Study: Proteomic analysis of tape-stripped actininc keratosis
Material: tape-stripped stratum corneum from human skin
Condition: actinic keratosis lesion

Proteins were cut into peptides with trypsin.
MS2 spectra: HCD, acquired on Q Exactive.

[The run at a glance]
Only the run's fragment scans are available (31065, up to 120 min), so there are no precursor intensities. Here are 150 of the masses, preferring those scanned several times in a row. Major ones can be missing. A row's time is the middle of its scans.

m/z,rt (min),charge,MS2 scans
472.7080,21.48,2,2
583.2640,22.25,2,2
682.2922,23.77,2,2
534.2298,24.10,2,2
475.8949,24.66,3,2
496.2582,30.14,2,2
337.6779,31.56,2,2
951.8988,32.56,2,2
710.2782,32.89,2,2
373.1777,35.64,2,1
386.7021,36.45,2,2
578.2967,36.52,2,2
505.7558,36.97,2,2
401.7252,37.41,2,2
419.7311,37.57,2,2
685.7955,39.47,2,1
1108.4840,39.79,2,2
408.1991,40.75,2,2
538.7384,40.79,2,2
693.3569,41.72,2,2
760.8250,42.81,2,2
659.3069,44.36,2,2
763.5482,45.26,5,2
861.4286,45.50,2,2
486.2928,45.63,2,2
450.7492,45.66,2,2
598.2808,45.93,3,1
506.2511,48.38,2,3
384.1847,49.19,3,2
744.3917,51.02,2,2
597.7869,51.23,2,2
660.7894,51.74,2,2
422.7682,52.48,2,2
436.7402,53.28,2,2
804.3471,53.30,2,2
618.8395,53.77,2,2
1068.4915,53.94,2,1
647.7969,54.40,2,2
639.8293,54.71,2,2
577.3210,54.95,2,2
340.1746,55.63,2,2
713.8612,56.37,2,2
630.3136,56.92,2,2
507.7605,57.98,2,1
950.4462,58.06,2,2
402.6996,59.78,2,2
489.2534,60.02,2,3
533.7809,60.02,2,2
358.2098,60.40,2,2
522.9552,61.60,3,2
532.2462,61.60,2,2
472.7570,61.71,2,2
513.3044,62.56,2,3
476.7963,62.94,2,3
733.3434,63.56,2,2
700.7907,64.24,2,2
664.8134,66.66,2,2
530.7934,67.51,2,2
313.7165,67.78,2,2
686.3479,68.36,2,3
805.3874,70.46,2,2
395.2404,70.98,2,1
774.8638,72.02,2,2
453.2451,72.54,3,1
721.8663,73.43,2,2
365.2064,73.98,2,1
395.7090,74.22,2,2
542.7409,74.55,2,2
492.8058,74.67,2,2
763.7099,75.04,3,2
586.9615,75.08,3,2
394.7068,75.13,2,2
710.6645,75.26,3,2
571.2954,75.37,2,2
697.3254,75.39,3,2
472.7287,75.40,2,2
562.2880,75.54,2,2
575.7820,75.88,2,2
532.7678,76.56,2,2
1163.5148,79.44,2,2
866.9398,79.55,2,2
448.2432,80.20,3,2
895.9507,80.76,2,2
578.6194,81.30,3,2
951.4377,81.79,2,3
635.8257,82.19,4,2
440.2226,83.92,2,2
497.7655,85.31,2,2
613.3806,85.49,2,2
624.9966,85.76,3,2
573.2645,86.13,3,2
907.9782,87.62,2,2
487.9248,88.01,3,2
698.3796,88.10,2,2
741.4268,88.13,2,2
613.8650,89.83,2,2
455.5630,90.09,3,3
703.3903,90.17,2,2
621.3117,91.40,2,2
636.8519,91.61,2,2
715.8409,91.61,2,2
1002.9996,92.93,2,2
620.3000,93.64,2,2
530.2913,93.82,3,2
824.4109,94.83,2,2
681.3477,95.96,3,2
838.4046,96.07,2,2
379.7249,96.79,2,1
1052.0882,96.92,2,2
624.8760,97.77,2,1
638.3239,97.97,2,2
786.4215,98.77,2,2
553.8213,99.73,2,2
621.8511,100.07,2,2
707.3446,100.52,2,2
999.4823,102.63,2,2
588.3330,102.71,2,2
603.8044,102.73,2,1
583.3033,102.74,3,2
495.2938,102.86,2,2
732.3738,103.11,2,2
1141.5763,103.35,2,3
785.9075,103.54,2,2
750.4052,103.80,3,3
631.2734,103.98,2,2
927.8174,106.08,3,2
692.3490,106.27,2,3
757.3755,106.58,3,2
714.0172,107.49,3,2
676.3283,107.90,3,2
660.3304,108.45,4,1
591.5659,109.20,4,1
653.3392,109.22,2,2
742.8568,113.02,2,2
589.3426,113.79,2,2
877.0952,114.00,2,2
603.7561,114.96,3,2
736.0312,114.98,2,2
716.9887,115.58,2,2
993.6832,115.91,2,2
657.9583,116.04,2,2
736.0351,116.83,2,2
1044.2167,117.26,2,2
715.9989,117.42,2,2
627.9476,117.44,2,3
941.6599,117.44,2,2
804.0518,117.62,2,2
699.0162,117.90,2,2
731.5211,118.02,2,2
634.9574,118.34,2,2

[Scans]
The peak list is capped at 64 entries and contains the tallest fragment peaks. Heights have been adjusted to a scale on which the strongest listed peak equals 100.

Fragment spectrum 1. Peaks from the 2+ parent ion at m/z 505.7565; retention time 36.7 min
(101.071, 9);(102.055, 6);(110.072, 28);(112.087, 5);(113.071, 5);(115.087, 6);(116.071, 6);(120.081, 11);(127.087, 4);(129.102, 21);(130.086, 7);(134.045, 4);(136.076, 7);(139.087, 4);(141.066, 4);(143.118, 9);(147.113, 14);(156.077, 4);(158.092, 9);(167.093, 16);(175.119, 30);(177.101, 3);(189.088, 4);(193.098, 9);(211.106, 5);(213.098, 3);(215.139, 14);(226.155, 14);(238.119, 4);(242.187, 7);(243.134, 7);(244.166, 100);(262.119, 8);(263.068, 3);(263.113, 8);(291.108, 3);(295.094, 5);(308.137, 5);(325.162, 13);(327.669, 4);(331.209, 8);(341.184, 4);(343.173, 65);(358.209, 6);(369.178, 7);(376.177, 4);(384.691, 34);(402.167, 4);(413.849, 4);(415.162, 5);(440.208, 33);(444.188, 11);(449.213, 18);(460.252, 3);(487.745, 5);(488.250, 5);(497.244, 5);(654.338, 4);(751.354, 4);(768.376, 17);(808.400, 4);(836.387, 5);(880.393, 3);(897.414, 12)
Marked peaks:
  102.055 imm(E)
  110.072 imm(H)
  112.087 imm(R-NH3)
  158.092 y1-NH3
  175.119 y1
  215.139 a2
  243.134 b2
  327.669 y5++
  331.209 y3
  376.177 y6-NH3++
  384.691 y6++
  440.208 y7-H2O++
  449.213 y7++
  460.252 y4
  497.244 prec-NH3++
  654.338 y5
  751.354 y6-NH3
  768.376 y6
  808.400 a7
  836.387 b7
  880.393 y7-NH3
  897.414 y7
Proposed peptides:
1. IENH(+57.02)EGVR 0.90
From: Pyruvate kinase PKM (PKM, P14618)

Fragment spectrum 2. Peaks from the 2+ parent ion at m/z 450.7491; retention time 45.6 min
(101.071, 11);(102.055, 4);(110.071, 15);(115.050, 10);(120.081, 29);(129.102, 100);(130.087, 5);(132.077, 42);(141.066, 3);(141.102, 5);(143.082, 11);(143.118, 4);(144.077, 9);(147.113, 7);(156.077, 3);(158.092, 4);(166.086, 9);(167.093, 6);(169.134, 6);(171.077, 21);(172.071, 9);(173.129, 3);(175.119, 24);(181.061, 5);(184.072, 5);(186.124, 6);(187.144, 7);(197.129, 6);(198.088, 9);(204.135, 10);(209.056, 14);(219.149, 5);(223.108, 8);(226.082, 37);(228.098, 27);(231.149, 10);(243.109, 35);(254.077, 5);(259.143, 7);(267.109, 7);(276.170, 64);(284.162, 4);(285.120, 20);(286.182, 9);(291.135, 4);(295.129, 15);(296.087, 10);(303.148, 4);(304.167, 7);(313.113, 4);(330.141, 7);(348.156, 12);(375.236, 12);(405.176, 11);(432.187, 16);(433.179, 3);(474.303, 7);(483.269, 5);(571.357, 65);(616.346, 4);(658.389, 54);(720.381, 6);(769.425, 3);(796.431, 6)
Marked peaks:
  101.071 imm(Q)
  158.092 y1-NH3
  175.119 y1
  226.082 b2-NH3
  243.109 b2
  259.143 y2-NH3
  276.170 y2
  284.162 internal-SPV
  286.182 y5++
  313.113 b3-NH3
  330.141 b3
  375.236 y3
  474.303 y4
  571.357 y5
  658.389 y6
  769.425 y7-NH3
Proposed peptides:
1. NQSPVVTR 0.99
From: Secreted Ly-6/uPAR-related protein 1 (SLURP1, P55000)

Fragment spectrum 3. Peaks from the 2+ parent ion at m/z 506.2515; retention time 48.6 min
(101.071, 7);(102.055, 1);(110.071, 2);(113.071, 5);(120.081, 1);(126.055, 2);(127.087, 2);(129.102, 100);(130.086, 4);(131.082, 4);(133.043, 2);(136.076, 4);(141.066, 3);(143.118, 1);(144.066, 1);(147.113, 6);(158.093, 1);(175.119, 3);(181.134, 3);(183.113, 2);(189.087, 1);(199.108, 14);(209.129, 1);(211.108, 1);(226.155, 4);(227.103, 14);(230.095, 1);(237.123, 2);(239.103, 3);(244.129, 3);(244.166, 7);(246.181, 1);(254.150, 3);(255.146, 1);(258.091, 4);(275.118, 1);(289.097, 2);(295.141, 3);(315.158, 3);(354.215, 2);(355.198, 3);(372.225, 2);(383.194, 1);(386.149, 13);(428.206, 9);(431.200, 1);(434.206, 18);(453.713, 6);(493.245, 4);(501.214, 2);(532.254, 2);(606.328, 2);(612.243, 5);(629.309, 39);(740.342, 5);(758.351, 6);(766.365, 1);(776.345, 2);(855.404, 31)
Marked peaks:
  101.071 imm(Q)
  102.055 imm(E)
  129.102 a1
  130.086 y1-NH3
  133.043 imm(C(cam))
  147.113 y1
  199.108 internal-PE-CO
  226.155 a2
  227.103 internal-PE
  230.095 internal-PC(+57.02)-CO
  244.166 y2
  254.150 b2
  258.091 internal-PC(+57.02)
  289.097 internal-C(+57.02)Q
  315.158 y5++
  354.215 y3-H2O
  355.198 a3
  372.225 y3
  383.194 b3
  386.149 internal-PC(+57.02)Q
  428.206 y7++
  532.254 y4
  612.243 internal-PEPC(+57.02)Q
  629.309 y5
  740.342 y6-H2O
  758.351 y6
  855.404 y7
Proposed peptides:
1. (+57.02)-VPEPC(+57.02)QPK 0.90
From: Cornifin-A (SPRR1A, P35321) (or a close relative)

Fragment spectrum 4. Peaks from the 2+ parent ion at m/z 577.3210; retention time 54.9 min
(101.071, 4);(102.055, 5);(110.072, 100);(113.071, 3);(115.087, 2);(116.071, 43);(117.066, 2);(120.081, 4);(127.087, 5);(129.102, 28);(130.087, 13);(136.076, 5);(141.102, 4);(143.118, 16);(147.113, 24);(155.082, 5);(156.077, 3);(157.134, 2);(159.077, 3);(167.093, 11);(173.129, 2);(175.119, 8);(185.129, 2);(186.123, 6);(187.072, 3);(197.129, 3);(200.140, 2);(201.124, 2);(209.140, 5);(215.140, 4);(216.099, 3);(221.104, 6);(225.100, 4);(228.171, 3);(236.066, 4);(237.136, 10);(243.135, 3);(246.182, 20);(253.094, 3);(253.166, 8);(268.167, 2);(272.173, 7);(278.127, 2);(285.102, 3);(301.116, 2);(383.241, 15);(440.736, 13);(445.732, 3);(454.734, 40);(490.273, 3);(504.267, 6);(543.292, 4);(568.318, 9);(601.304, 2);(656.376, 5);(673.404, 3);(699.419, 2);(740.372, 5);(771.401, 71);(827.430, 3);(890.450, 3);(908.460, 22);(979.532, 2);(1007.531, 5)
Marked peaks:
  102.055 imm(E)
  110.072 imm(H)
  129.102 y1-H2O
  130.087 y1-NH3
  143.118 a1
  147.113 y1
  209.140 internal-HV-CO
  215.140 internal-EI-CO
  225.100 internal-DH-CO
  228.171 y2-H2O
  237.136 internal-HV
  243.135 internal-EI
  246.182 y2
  253.094 internal-DH
  383.241 y3
  445.732 b7-H2O++
  454.734 b7++
  504.267 b8++
  543.292 b4
  568.318 prec-H2O++
  656.376 b5
  771.401 b6
  827.430 y7
  890.450 b7-H2O
  908.460 b7
  979.532 a8
  1007.531 b8
Proposed peptides:
1. (+57.02)-LRSEIDHVK 0.70
From: Keratin, type II cytoskeletal 6A (KRT6A, P02538) (or a close relative), if the peptide is right

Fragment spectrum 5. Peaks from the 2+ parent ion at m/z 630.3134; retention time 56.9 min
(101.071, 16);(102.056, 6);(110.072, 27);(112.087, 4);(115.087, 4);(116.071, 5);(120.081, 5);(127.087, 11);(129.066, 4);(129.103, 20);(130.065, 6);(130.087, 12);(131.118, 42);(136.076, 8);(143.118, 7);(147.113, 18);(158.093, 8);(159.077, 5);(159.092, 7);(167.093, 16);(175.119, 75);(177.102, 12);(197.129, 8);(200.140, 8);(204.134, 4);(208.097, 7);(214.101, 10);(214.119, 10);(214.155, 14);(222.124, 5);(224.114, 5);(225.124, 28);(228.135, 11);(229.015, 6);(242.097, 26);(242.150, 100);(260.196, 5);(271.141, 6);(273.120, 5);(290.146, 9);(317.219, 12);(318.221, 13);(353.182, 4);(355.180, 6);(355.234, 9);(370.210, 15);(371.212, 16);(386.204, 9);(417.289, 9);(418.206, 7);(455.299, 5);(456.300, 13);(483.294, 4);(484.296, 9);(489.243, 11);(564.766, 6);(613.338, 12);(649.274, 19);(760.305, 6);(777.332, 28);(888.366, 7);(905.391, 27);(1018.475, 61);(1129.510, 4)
Marked peaks:
  101.071 imm(Q)
  112.087 imm(R-NH3)
  158.093 y1-NH3
  175.119 y1
  214.155 a2
  225.124 b2-NH3
  242.150 b2
  273.120 y2-NH3
  290.146 y2
  355.234 b3
  370.210 internal-QLQ
  418.206 y3
  455.299 a4
  483.294 b4
  489.243 y4
  564.766 y9-H2O++
  649.274 y5
  760.305 y6-NH3
  777.332 y6
  888.366 y7-NH3
  905.391 y7
  1018.475 y8
  1129.510 y9-NH3
Proposed peptides:
1. IQLQQC(+57.02)AQDR 0.99
From: Ly6/PLAUR domain-containing protein 3 (LYPD3, O95274)

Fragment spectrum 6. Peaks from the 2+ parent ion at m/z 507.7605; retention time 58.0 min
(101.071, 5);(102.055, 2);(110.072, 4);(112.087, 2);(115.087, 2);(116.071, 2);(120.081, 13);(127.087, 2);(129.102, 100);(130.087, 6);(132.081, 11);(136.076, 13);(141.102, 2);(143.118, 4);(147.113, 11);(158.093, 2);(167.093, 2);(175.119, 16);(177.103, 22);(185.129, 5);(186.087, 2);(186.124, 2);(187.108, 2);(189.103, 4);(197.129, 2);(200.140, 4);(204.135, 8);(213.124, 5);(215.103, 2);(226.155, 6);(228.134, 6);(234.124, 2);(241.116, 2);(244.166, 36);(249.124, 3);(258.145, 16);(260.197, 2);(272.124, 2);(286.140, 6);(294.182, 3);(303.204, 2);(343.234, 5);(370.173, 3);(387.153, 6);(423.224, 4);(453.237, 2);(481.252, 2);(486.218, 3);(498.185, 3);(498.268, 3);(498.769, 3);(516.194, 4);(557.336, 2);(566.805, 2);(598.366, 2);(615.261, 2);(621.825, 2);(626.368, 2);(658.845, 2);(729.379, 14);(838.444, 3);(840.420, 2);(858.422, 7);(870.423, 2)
Marked peaks:
  102.055 imm(E)
  129.102 a1
  130.087 y1-NH3
  147.113 y1
  187.108 internal-DV-CO
  197.129 internal-VP
  215.103 internal-DV
  226.155 y2-H2O
  244.166 y2
  258.145 a2
  272.124 internal-GDV
  286.140 b2
  343.234 y3
  387.153 internal-GDVD
  557.336 y5
  729.379 y7
  858.422 y8
Proposed peptides:
1. (+57.02)-VEGDVDVPK 0.90
From: Gasdermin-A (GSDMA, Q96QA5)

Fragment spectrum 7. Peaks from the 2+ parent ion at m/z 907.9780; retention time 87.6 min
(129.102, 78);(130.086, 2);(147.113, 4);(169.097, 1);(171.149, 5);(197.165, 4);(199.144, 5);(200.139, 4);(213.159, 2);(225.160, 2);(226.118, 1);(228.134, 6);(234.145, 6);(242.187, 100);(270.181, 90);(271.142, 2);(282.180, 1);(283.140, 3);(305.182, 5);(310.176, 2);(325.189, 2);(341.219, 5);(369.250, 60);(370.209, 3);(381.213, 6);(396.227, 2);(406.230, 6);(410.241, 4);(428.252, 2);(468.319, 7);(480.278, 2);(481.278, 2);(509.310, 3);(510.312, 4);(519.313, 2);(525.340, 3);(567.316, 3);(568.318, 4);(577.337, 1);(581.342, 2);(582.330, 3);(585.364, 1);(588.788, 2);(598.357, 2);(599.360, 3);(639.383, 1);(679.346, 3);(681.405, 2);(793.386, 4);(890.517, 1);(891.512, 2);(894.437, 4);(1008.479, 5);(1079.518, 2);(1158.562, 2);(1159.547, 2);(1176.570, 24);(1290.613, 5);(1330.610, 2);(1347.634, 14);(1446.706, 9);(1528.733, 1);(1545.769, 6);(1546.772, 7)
Marked peaks:
  129.102 a1
  130.086 y1-NH3
  147.113 y1
  169.097 internal-PA
  171.149 internal-VV-CO
  199.144 internal-VV
  213.159 internal-IV
  234.145 y2
  242.187 a2
  270.181 b2
  271.142 internal-VGN
  283.140 internal-NPA
  305.182 y3
  369.250 b3
  370.209 internal-VVGN
  406.230 y4
  468.319 b4
  519.313 y5
  525.340 b5
  588.788 y11++
  639.383 b6
  679.346 y6
  793.386 y7
  894.437 y8
  1008.479 y9
  1079.518 y10
  1158.562 y11-H2O
  1159.547 y11-NH3
  1176.570 y11
  1290.613 y12
  1330.610 y13-NH3
  1347.634 y13
  1446.706 y14
  1528.733 y15-NH3
  1545.769 y15
  1546.772 y15 isotope
Proposed peptides:
1. (+57.02)-VIVVGNPANTNC(+57.02)LTASK 0.70
From: Malate dehydrogenase, cytoplasmic (MDH1, P40925), if the peptide is right

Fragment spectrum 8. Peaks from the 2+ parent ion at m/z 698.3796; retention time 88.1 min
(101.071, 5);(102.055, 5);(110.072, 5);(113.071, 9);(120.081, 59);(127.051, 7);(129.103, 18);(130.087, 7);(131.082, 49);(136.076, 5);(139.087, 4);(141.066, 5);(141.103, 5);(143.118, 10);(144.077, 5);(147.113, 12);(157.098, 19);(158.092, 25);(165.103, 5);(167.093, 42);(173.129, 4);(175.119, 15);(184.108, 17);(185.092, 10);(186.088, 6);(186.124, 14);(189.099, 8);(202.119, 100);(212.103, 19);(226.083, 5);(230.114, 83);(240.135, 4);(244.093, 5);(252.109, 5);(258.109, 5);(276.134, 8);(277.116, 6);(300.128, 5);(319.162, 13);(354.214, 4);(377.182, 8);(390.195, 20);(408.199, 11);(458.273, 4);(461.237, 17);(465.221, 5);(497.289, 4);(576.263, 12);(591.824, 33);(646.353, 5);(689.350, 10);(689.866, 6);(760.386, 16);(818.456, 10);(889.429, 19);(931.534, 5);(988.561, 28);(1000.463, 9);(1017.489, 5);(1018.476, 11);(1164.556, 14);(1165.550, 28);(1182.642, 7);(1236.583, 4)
Marked peaks:
  110.072 imm(H)
  120.081 imm(F)
  158.092 y1-NH3
  175.119 y1
  186.124 a2
  354.214 y3-NH3
  408.199 b3
  458.273 y4
  461.237 b8-NH3++
  465.221 b4
  591.824 y10++
  689.866 prec-NH3++
  818.456 y7
  931.534 y8
  988.561 y9
  1182.642 y10
Proposed peptides:
1. NVH(+57.02)GINFVSPVR 0.90
From: Dipeptidyl peptidase 1 (CTSC, P53634)

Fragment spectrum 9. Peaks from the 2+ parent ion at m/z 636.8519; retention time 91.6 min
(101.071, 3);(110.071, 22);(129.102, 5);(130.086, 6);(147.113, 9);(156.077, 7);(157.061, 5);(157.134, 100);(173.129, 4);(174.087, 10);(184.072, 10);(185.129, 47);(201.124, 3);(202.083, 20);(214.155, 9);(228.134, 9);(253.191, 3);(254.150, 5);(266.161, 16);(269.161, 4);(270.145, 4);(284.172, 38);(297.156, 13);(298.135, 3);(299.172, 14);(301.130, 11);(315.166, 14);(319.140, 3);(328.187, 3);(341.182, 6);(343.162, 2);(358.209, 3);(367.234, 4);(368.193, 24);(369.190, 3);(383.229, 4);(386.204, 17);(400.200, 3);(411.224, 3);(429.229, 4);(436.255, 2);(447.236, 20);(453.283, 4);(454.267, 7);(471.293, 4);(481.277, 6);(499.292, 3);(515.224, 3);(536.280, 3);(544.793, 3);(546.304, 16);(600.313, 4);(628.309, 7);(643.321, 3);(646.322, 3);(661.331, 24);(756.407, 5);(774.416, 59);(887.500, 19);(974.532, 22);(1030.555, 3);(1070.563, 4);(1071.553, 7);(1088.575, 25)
Marked peaks:
  110.071 imm(H)
  129.102 y1-H2O
  130.086 y1-NH3
  147.113 y1
  157.134 a2
  173.129 internal-SI-CO
  174.087 internal-NS-CO
  184.072 internal-NS-H2O
  185.129 b2
  201.124 internal-SI
  202.083 internal-NS
  228.134 internal-LN
  266.161 y2-H2O
  284.172 y2
  297.156 internal-LNS-H2O
  299.172 b3
  301.130 internal-YH
  315.166 internal-LNS
  328.187 internal-IDV
  358.209 a4
  368.193 b4-H2O
  386.204 b4
  400.200 internal-VYH
  447.236 y3
  471.293 a5
  481.277 b5-H2O
  499.292 b5
  515.224 internal-DVYH
  536.280 y9-NH3++
  544.793 y9++
  546.304 y4
  643.321 y5-H2O
  661.331 y5
  756.407 y6-H2O
  774.416 y6
  887.500 y7
  974.532 y8
  1070.563 y9-H2O
  1071.553 y9-NH3
  1088.575 y9
Proposed peptides:
1. ALNSIIDVYHK 0.99
From: Protein S100-A8 (S100A8, P05109)

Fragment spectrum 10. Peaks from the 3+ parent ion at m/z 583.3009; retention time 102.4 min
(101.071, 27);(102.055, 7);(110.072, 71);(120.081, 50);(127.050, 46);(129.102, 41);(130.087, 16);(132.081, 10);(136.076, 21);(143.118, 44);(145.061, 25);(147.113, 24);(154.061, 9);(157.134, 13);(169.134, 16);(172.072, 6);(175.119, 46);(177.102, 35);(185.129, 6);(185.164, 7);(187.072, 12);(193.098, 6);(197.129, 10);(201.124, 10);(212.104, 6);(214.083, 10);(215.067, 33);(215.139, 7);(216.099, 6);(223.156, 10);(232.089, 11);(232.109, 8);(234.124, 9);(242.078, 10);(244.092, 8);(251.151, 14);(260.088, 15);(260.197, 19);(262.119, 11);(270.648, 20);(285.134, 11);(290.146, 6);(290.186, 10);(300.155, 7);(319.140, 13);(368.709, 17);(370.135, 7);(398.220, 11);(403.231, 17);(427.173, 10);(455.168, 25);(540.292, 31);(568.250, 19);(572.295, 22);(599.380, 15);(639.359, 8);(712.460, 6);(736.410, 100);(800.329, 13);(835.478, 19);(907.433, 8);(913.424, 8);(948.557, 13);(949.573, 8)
Marked peaks:
  101.071 imm(Q)
  110.072 imm(H)
  120.081 imm(F)
  145.061 a1
  169.134 internal-VP-CO
  175.119 y1
  197.129 internal-VP
  216.099 internal-SQ
  223.156 internal-HL-CO
  232.089 a2
  242.078 b2-H2O
  251.151 internal-HL
  260.088 b2
  270.648 y4++
  285.134 internal-FH
  290.146 y2
  368.709 y6++
  370.135 b3-H2O
  398.220 internal-FHL
  403.231 y3
  540.292 y4
  639.359 y5
  736.410 y6
  800.329 b6
  835.478 y7
  913.424 b7
  948.557 y8
Proposed peptides:
1. (+57.02)-DSQQFHLVPVHLDR 0.70
From: Ribonuclease 7 (RNASE7, Q9H1E1), if the peptide is right

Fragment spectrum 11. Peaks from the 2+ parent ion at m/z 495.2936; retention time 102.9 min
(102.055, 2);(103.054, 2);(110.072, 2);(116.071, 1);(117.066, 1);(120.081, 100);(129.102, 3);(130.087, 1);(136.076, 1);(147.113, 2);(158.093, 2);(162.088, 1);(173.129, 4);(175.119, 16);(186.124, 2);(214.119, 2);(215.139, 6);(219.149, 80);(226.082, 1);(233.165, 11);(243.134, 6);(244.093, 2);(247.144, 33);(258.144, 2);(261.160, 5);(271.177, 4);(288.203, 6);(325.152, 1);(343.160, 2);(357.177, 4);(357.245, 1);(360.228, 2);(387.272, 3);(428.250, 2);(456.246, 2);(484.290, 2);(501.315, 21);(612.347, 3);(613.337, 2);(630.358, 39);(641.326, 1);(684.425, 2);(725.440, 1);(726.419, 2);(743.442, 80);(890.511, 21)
Marked peaks:
  102.055 imm(E)
  120.081 imm(F)
  158.093 y1-NH3
  175.119 y1
  186.124 internal-NV-CO
  214.119 internal-NV
  215.139 internal-LE-CO
  219.149 a2
  226.082 internal-EN-H2O
  233.165 internal-FL-CO
  243.134 internal-LE
  244.093 internal-EN
  247.144 b2
  261.160 internal-FL
  271.177 y2-NH3
  288.203 y2
  325.152 internal-ENV-H2O
  343.160 internal-ENV
  357.177 internal-LEN
  360.228 b3
  387.272 y3
  456.246 internal-LENV
  484.290 y4-NH3
  501.315 y4
  612.347 y5-H2O
  613.337 y5-NH3
  630.358 y5
  726.419 y6-NH3
  743.442 y6
  890.511 y7
Proposed peptides:
1. VFLENVIR 0.99
From: Histone H4 (H4C1, P62805)

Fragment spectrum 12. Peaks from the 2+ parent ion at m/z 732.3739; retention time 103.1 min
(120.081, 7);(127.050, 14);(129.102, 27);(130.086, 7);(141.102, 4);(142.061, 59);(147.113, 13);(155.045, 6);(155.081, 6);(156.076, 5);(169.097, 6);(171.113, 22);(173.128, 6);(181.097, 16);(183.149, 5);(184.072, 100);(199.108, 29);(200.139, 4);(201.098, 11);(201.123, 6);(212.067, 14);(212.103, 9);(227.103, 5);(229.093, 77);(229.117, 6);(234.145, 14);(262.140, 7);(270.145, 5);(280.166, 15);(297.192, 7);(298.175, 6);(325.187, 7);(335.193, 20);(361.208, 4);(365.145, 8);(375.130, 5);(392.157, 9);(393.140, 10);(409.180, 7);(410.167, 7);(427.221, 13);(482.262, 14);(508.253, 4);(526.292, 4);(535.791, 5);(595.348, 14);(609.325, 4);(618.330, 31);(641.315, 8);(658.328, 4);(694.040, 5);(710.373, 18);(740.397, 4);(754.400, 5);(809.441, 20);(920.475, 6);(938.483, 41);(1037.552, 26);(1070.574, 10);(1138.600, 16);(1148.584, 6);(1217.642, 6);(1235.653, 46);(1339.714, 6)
Marked peaks:
  120.081 imm(F)
  129.102 y1-H2O
  130.086 y1-NH3
  147.113 y1
  171.113 internal-PT-CO
  173.128 internal-TV-CO
  181.097 internal-PT-H2O
  199.108 internal-PT
  201.098 a2
  201.123 internal-TV
  212.067 b2-NH3
  212.103 internal-NP
  229.093 b2
  229.117 internal-VE
  234.145 y2
  280.166 internal-PTV-H2O
  298.175 internal-PTV
  335.193 y3
  409.180 b4-H2O
  410.167 b4-NH3
  427.221 internal-PTVE
  482.262 y4
  508.253 b5-H2O
  526.292 internal-PTVEV
  595.348 y5
  609.325 y11-H2O++
  618.330 y11++
  641.315 internal-PTVEVD
  710.373 y6
  809.441 y7
  920.475 y8-H2O
  938.483 y8
  1037.552 y9
  1138.600 y10
  1217.642 y11-H2O
  1235.653 y11
Proposed peptides:
1. (+57.02)-GNPTVEVDLFTSK 0.60
From: Alpha-enolase (ENO1, P06733), if the peptide is right

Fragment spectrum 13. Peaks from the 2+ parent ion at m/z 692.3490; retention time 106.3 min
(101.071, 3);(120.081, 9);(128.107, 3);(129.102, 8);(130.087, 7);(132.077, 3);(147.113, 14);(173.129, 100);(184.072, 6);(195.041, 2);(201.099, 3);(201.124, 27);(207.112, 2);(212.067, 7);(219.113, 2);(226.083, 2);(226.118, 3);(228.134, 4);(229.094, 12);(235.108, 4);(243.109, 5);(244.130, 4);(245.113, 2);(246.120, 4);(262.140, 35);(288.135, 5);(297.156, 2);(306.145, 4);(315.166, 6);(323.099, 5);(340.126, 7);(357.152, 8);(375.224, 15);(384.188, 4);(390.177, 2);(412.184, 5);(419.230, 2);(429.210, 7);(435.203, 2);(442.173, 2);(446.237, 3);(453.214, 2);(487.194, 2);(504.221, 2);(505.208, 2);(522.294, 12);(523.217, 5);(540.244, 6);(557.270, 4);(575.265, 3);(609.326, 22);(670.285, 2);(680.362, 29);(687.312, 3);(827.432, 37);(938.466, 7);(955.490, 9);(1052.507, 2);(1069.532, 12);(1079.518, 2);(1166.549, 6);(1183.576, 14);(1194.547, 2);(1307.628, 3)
Marked peaks:
  101.071 imm(Q)
  120.081 imm(F)
  129.102 y1-H2O
  130.087 y1-NH3
  147.113 y1
  173.129 a2
  201.099 internal-NN-CO
  201.124 b2
  207.112 internal-SF-CO
  219.113 internal-FA
  228.134 internal-LN
  229.094 internal-NN
  235.108 internal-SF
  243.109 internal-NQ
  244.130 y2-H2O
  245.113 y2-NH3
  262.140 y2
  288.135 internal-FAS-H2O
  297.156 b3-H2O
  306.145 internal-FAS
  315.166 b3
  357.152 internal-NNQ
  375.224 y3
  390.177 internal-NQF
  412.184 b4-NH3
  419.230 internal-ASFI
  429.210 b4
  453.214 internal-FASF
  504.221 internal-NNQF
  522.294 y4
  540.244 b5-NH3
  557.270 b5
  609.326 y5
  680.362 y6
  687.312 b6-NH3
  827.432 y7
  938.466 y8-NH3
  955.490 y8
  1052.507 y9-NH3
  1069.532 y9
  1166.549 y10-NH3
  1183.576 y10
Proposed peptides:
1. SLNNQFASFIDK 0.99
From: Keratin, type II cytoskeletal 1 (KRT1, P04264) (or a close relative)

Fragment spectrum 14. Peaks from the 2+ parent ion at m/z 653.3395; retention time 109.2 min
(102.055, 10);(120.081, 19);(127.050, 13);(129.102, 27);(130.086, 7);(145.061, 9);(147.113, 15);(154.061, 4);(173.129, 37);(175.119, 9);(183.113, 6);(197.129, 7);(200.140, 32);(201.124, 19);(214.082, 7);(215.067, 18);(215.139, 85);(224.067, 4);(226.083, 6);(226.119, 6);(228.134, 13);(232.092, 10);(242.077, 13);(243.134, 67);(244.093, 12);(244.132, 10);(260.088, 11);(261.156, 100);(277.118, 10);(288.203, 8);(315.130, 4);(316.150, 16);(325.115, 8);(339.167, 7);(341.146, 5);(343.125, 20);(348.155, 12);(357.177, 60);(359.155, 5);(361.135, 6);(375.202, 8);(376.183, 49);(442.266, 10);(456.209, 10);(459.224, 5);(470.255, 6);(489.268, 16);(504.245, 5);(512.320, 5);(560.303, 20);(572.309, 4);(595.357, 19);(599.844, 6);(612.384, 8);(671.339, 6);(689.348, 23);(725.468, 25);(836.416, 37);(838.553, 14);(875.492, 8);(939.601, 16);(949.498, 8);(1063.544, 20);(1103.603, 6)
Marked peaks:
  102.055 imm(E)
  120.081 imm(F)
  129.102 y1-H2O
  130.086 y1-NH3
  147.113 y1
  200.140 internal-NL-CO
  215.139 a2
  226.083 internal-EN-H2O
  228.134 internal-NL
  243.134 b2
  244.093 internal-EN
  244.132 y2-NH3
  261.156 y2
  277.118 internal-FE
  339.167 b3-H2O
  348.155 internal-FEA
  357.177 b3
  359.155 y3-NH3
  375.202 internal-NLF
  376.183 y3
  489.268 y4
  504.245 internal-ENLF
  560.303 y5
  671.339 y6-H2O
  689.348 y6
  836.416 y7
  949.498 y8
  1063.544 y9
Proposed peptides:
1. LENLFEALN(+0.98)NK 0.95
From: Caspase-14 (CASP14, P31944)

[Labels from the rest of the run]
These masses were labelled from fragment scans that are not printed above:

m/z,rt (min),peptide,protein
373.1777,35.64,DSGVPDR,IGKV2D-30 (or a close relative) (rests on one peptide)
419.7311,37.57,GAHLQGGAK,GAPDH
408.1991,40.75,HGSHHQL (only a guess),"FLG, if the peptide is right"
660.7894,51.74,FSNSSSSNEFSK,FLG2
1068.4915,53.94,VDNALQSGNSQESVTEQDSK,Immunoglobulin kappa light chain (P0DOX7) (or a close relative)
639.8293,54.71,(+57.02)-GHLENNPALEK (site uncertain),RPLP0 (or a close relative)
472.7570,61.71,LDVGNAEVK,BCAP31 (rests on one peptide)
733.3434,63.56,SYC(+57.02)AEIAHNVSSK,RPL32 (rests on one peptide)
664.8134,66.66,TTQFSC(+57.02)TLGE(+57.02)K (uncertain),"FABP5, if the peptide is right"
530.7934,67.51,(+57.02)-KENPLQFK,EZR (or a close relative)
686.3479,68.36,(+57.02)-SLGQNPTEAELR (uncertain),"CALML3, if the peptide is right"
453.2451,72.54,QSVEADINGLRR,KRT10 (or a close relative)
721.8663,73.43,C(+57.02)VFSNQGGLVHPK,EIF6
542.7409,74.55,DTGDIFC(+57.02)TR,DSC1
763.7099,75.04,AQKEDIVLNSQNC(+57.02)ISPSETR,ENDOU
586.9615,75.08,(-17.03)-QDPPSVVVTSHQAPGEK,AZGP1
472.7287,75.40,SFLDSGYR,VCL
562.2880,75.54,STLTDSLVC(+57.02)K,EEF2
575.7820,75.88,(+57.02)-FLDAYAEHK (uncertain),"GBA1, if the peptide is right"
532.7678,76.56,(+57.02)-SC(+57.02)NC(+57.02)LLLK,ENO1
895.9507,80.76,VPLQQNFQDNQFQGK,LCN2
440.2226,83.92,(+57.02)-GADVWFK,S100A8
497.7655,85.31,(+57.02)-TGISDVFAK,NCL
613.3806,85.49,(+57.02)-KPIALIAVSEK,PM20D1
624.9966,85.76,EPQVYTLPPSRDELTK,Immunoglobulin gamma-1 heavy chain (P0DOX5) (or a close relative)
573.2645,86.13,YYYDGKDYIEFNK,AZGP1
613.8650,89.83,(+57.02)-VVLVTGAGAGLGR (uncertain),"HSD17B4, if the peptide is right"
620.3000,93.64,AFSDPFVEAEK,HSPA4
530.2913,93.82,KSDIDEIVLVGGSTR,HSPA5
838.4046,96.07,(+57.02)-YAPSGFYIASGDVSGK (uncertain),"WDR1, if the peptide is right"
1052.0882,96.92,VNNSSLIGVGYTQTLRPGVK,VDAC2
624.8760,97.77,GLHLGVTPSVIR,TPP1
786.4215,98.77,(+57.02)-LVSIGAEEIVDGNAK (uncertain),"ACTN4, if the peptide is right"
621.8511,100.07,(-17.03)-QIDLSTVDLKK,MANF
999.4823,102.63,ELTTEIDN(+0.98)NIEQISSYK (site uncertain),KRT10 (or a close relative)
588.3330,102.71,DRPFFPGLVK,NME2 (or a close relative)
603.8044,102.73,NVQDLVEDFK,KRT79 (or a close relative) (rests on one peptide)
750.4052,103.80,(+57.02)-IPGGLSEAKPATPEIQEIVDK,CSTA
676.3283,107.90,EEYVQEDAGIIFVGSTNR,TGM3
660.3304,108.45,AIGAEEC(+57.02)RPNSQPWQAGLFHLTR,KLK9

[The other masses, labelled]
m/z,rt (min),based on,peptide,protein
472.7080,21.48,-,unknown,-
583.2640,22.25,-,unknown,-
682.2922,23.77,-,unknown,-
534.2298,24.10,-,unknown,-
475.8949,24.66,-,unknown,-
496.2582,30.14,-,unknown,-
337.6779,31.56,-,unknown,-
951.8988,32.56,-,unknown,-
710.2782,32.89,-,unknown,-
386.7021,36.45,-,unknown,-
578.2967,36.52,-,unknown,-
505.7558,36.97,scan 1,IENH(+57.02)EGVR,PKM
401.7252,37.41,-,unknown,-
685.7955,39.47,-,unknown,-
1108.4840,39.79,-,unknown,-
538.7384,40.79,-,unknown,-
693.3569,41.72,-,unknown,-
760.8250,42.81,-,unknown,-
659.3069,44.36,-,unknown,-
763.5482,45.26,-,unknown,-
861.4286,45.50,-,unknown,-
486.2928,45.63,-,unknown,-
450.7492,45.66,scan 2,NQSPVVTR,SLURP1
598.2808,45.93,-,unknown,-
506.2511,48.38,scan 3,(+57.02)-VPEPC(+57.02)QPK,SPRR1A (or a close relative)
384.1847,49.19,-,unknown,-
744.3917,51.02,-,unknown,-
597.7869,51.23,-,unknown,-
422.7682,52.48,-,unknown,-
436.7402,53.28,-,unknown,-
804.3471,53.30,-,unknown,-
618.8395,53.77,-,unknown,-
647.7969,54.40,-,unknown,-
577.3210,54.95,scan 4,(+57.02)-LRSEIDHVK (uncertain),"KRT6A (or a close relative), if the peptide is right"
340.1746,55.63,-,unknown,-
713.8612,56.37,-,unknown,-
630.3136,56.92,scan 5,IQLQQC(+57.02)AQDR,LYPD3
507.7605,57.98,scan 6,(+57.02)-VEGDVDVPK,GSDMA
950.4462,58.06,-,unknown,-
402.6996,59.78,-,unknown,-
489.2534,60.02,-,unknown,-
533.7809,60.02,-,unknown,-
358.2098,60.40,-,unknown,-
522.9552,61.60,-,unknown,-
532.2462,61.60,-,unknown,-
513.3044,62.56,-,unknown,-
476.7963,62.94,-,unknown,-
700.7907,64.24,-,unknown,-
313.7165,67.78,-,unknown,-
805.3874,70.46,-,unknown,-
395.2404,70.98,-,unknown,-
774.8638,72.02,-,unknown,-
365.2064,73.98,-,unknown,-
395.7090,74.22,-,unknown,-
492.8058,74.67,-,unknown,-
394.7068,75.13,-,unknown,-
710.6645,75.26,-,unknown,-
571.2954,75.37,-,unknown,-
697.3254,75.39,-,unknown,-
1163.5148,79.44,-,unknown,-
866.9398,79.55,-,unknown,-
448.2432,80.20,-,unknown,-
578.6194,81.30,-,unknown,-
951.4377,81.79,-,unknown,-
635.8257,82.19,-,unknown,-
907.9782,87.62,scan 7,(+57.02)-VIVVGNPANTNC(+57.02)LTASK (uncertain),"MDH1, if the peptide is right"
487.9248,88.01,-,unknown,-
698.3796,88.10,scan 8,NVH(+57.02)GINFVSPVR,CTSC
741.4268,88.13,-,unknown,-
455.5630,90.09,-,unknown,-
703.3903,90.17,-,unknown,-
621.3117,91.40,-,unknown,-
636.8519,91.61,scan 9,ALNSIIDVYHK,S100A8
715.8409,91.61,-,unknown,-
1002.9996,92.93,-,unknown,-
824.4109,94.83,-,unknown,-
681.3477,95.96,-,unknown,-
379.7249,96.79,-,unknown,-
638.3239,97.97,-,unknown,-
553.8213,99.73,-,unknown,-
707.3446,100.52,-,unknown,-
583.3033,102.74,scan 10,(+57.02)-DSQQFHLVPVHLDR (uncertain),"RNASE7, if the peptide is right"
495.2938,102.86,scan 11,VFLENVIR,H4C1
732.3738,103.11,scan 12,(+57.02)-GNPTVEVDLFTSK (uncertain),"ENO1, if the peptide is right"
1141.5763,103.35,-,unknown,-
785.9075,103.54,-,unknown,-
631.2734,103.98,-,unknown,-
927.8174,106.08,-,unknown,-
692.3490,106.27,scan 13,SLNNQFASFIDK,KRT1 (or a close relative)
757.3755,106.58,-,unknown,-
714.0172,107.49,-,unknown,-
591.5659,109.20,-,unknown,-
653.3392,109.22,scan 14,LENLFEALN(+0.98)NK,CASP14
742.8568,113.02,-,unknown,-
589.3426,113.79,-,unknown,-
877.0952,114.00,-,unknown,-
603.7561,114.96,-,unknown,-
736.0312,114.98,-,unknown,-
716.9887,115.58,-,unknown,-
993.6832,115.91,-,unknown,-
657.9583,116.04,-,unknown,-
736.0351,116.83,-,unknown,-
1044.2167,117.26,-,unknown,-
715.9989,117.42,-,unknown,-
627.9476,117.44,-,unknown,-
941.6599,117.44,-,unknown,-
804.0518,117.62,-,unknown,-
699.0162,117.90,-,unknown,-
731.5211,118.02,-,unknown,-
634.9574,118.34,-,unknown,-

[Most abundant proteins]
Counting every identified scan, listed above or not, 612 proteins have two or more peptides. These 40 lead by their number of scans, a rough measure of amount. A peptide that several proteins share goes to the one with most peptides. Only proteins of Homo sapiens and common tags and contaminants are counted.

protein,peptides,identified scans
"Filaggrin (FLG, P20930)",211,420
"Suprabasin (SBSN, Q6UWP8)",66,188
"Keratin, type II cytoskeletal 1 (KRT1, P04264)",73,185
"Filaggrin-2 (FLG2, Q5D862)",86,167
"Keratin, type I cytoskeletal 10 (KRT10, P13645)",58,136
"Desmoplakin (DSP, P15924)",83,106
"Albumin (ALB, P02768)",46,90
"Serpin B3 (SERPINB3, P29508)",39,90
"Keratin, type II cytoskeletal 2 epidermal (KRT2, P35908)",44,88
"Fatty acid-binding protein 5 (FABP5, Q01469)",26,79
"Protein S100-A7 (S100A7, P31151)",22,75
Immunoglobulin gamma-1 heavy chain (P0DOX5),37,71
"Glyceraldehyde-3-phosphate dehydrogenase (GAPDH, P04406)",32,70
"Desmoglein-1 (DSG1, Q02413)",35,69
"Desmocollin-1 (DSC1, Q08554)",29,65
"Protein-glutamine gamma-glutamyltransferase E (TGM3, Q08188)",41,61
"Keratin, type I cytoskeletal 16 (KRT16, P08779)",31,60
"Keratin, type II cytoskeletal 6A (KRT6A, P02538)",29,59
"Alpha-enolase (ENO1, P06733)",27,53
"Annexin A2 (ANXA2, P07355)",26,53
"Pyruvate kinase PKM (PKM, P14618)",26,51
"Zinc-alpha-2-glycoprotein (AZGP1, P25311)",20,48
"Alpha-2-macroglobulin-like protein 1 (A2ML1, A8K2U0)",31,46
"Prelamin-A/C (LMNA, P02545)",31,45
"Actin, cytoplasmic 1 (ACTB, P60709)",27,45
"Cystatin-A (CSTA, P01040)",21,45
"Protein S100-A9 (S100A9, P06702)",15,45
"Complement C3 (C3, P01024)",30,44
"Fructose-bisphosphate aldolase A (ALDOA, P04075)",29,44
"Calmodulin-like protein 5 (CALML5, Q9NZT1)",19,44
"Caspase-14 (CASP14, P31944)",18,44
"Galectin-7 (LGALS7, P47929)",19,43
Immunoglobulin kappa light chain (P0DOX7) (or a close relative),20,42
"Heat shock protein beta-1 (HSPB1, P04792)",16,42
"Filamin-B (FLNB, O75369)",29,40
"Alpha-actinin-4 (ACTN4, O43707)",30,39
"Vinculin (VCL, P18206)",25,39
"Keratin, type I cytoskeletal 9 (KRT9, P35527)",22,38
"Protein S100-A8 (S100A8, P05109)",13,38
"Bleomycin hydrolase (BLMH, Q13867)",20,36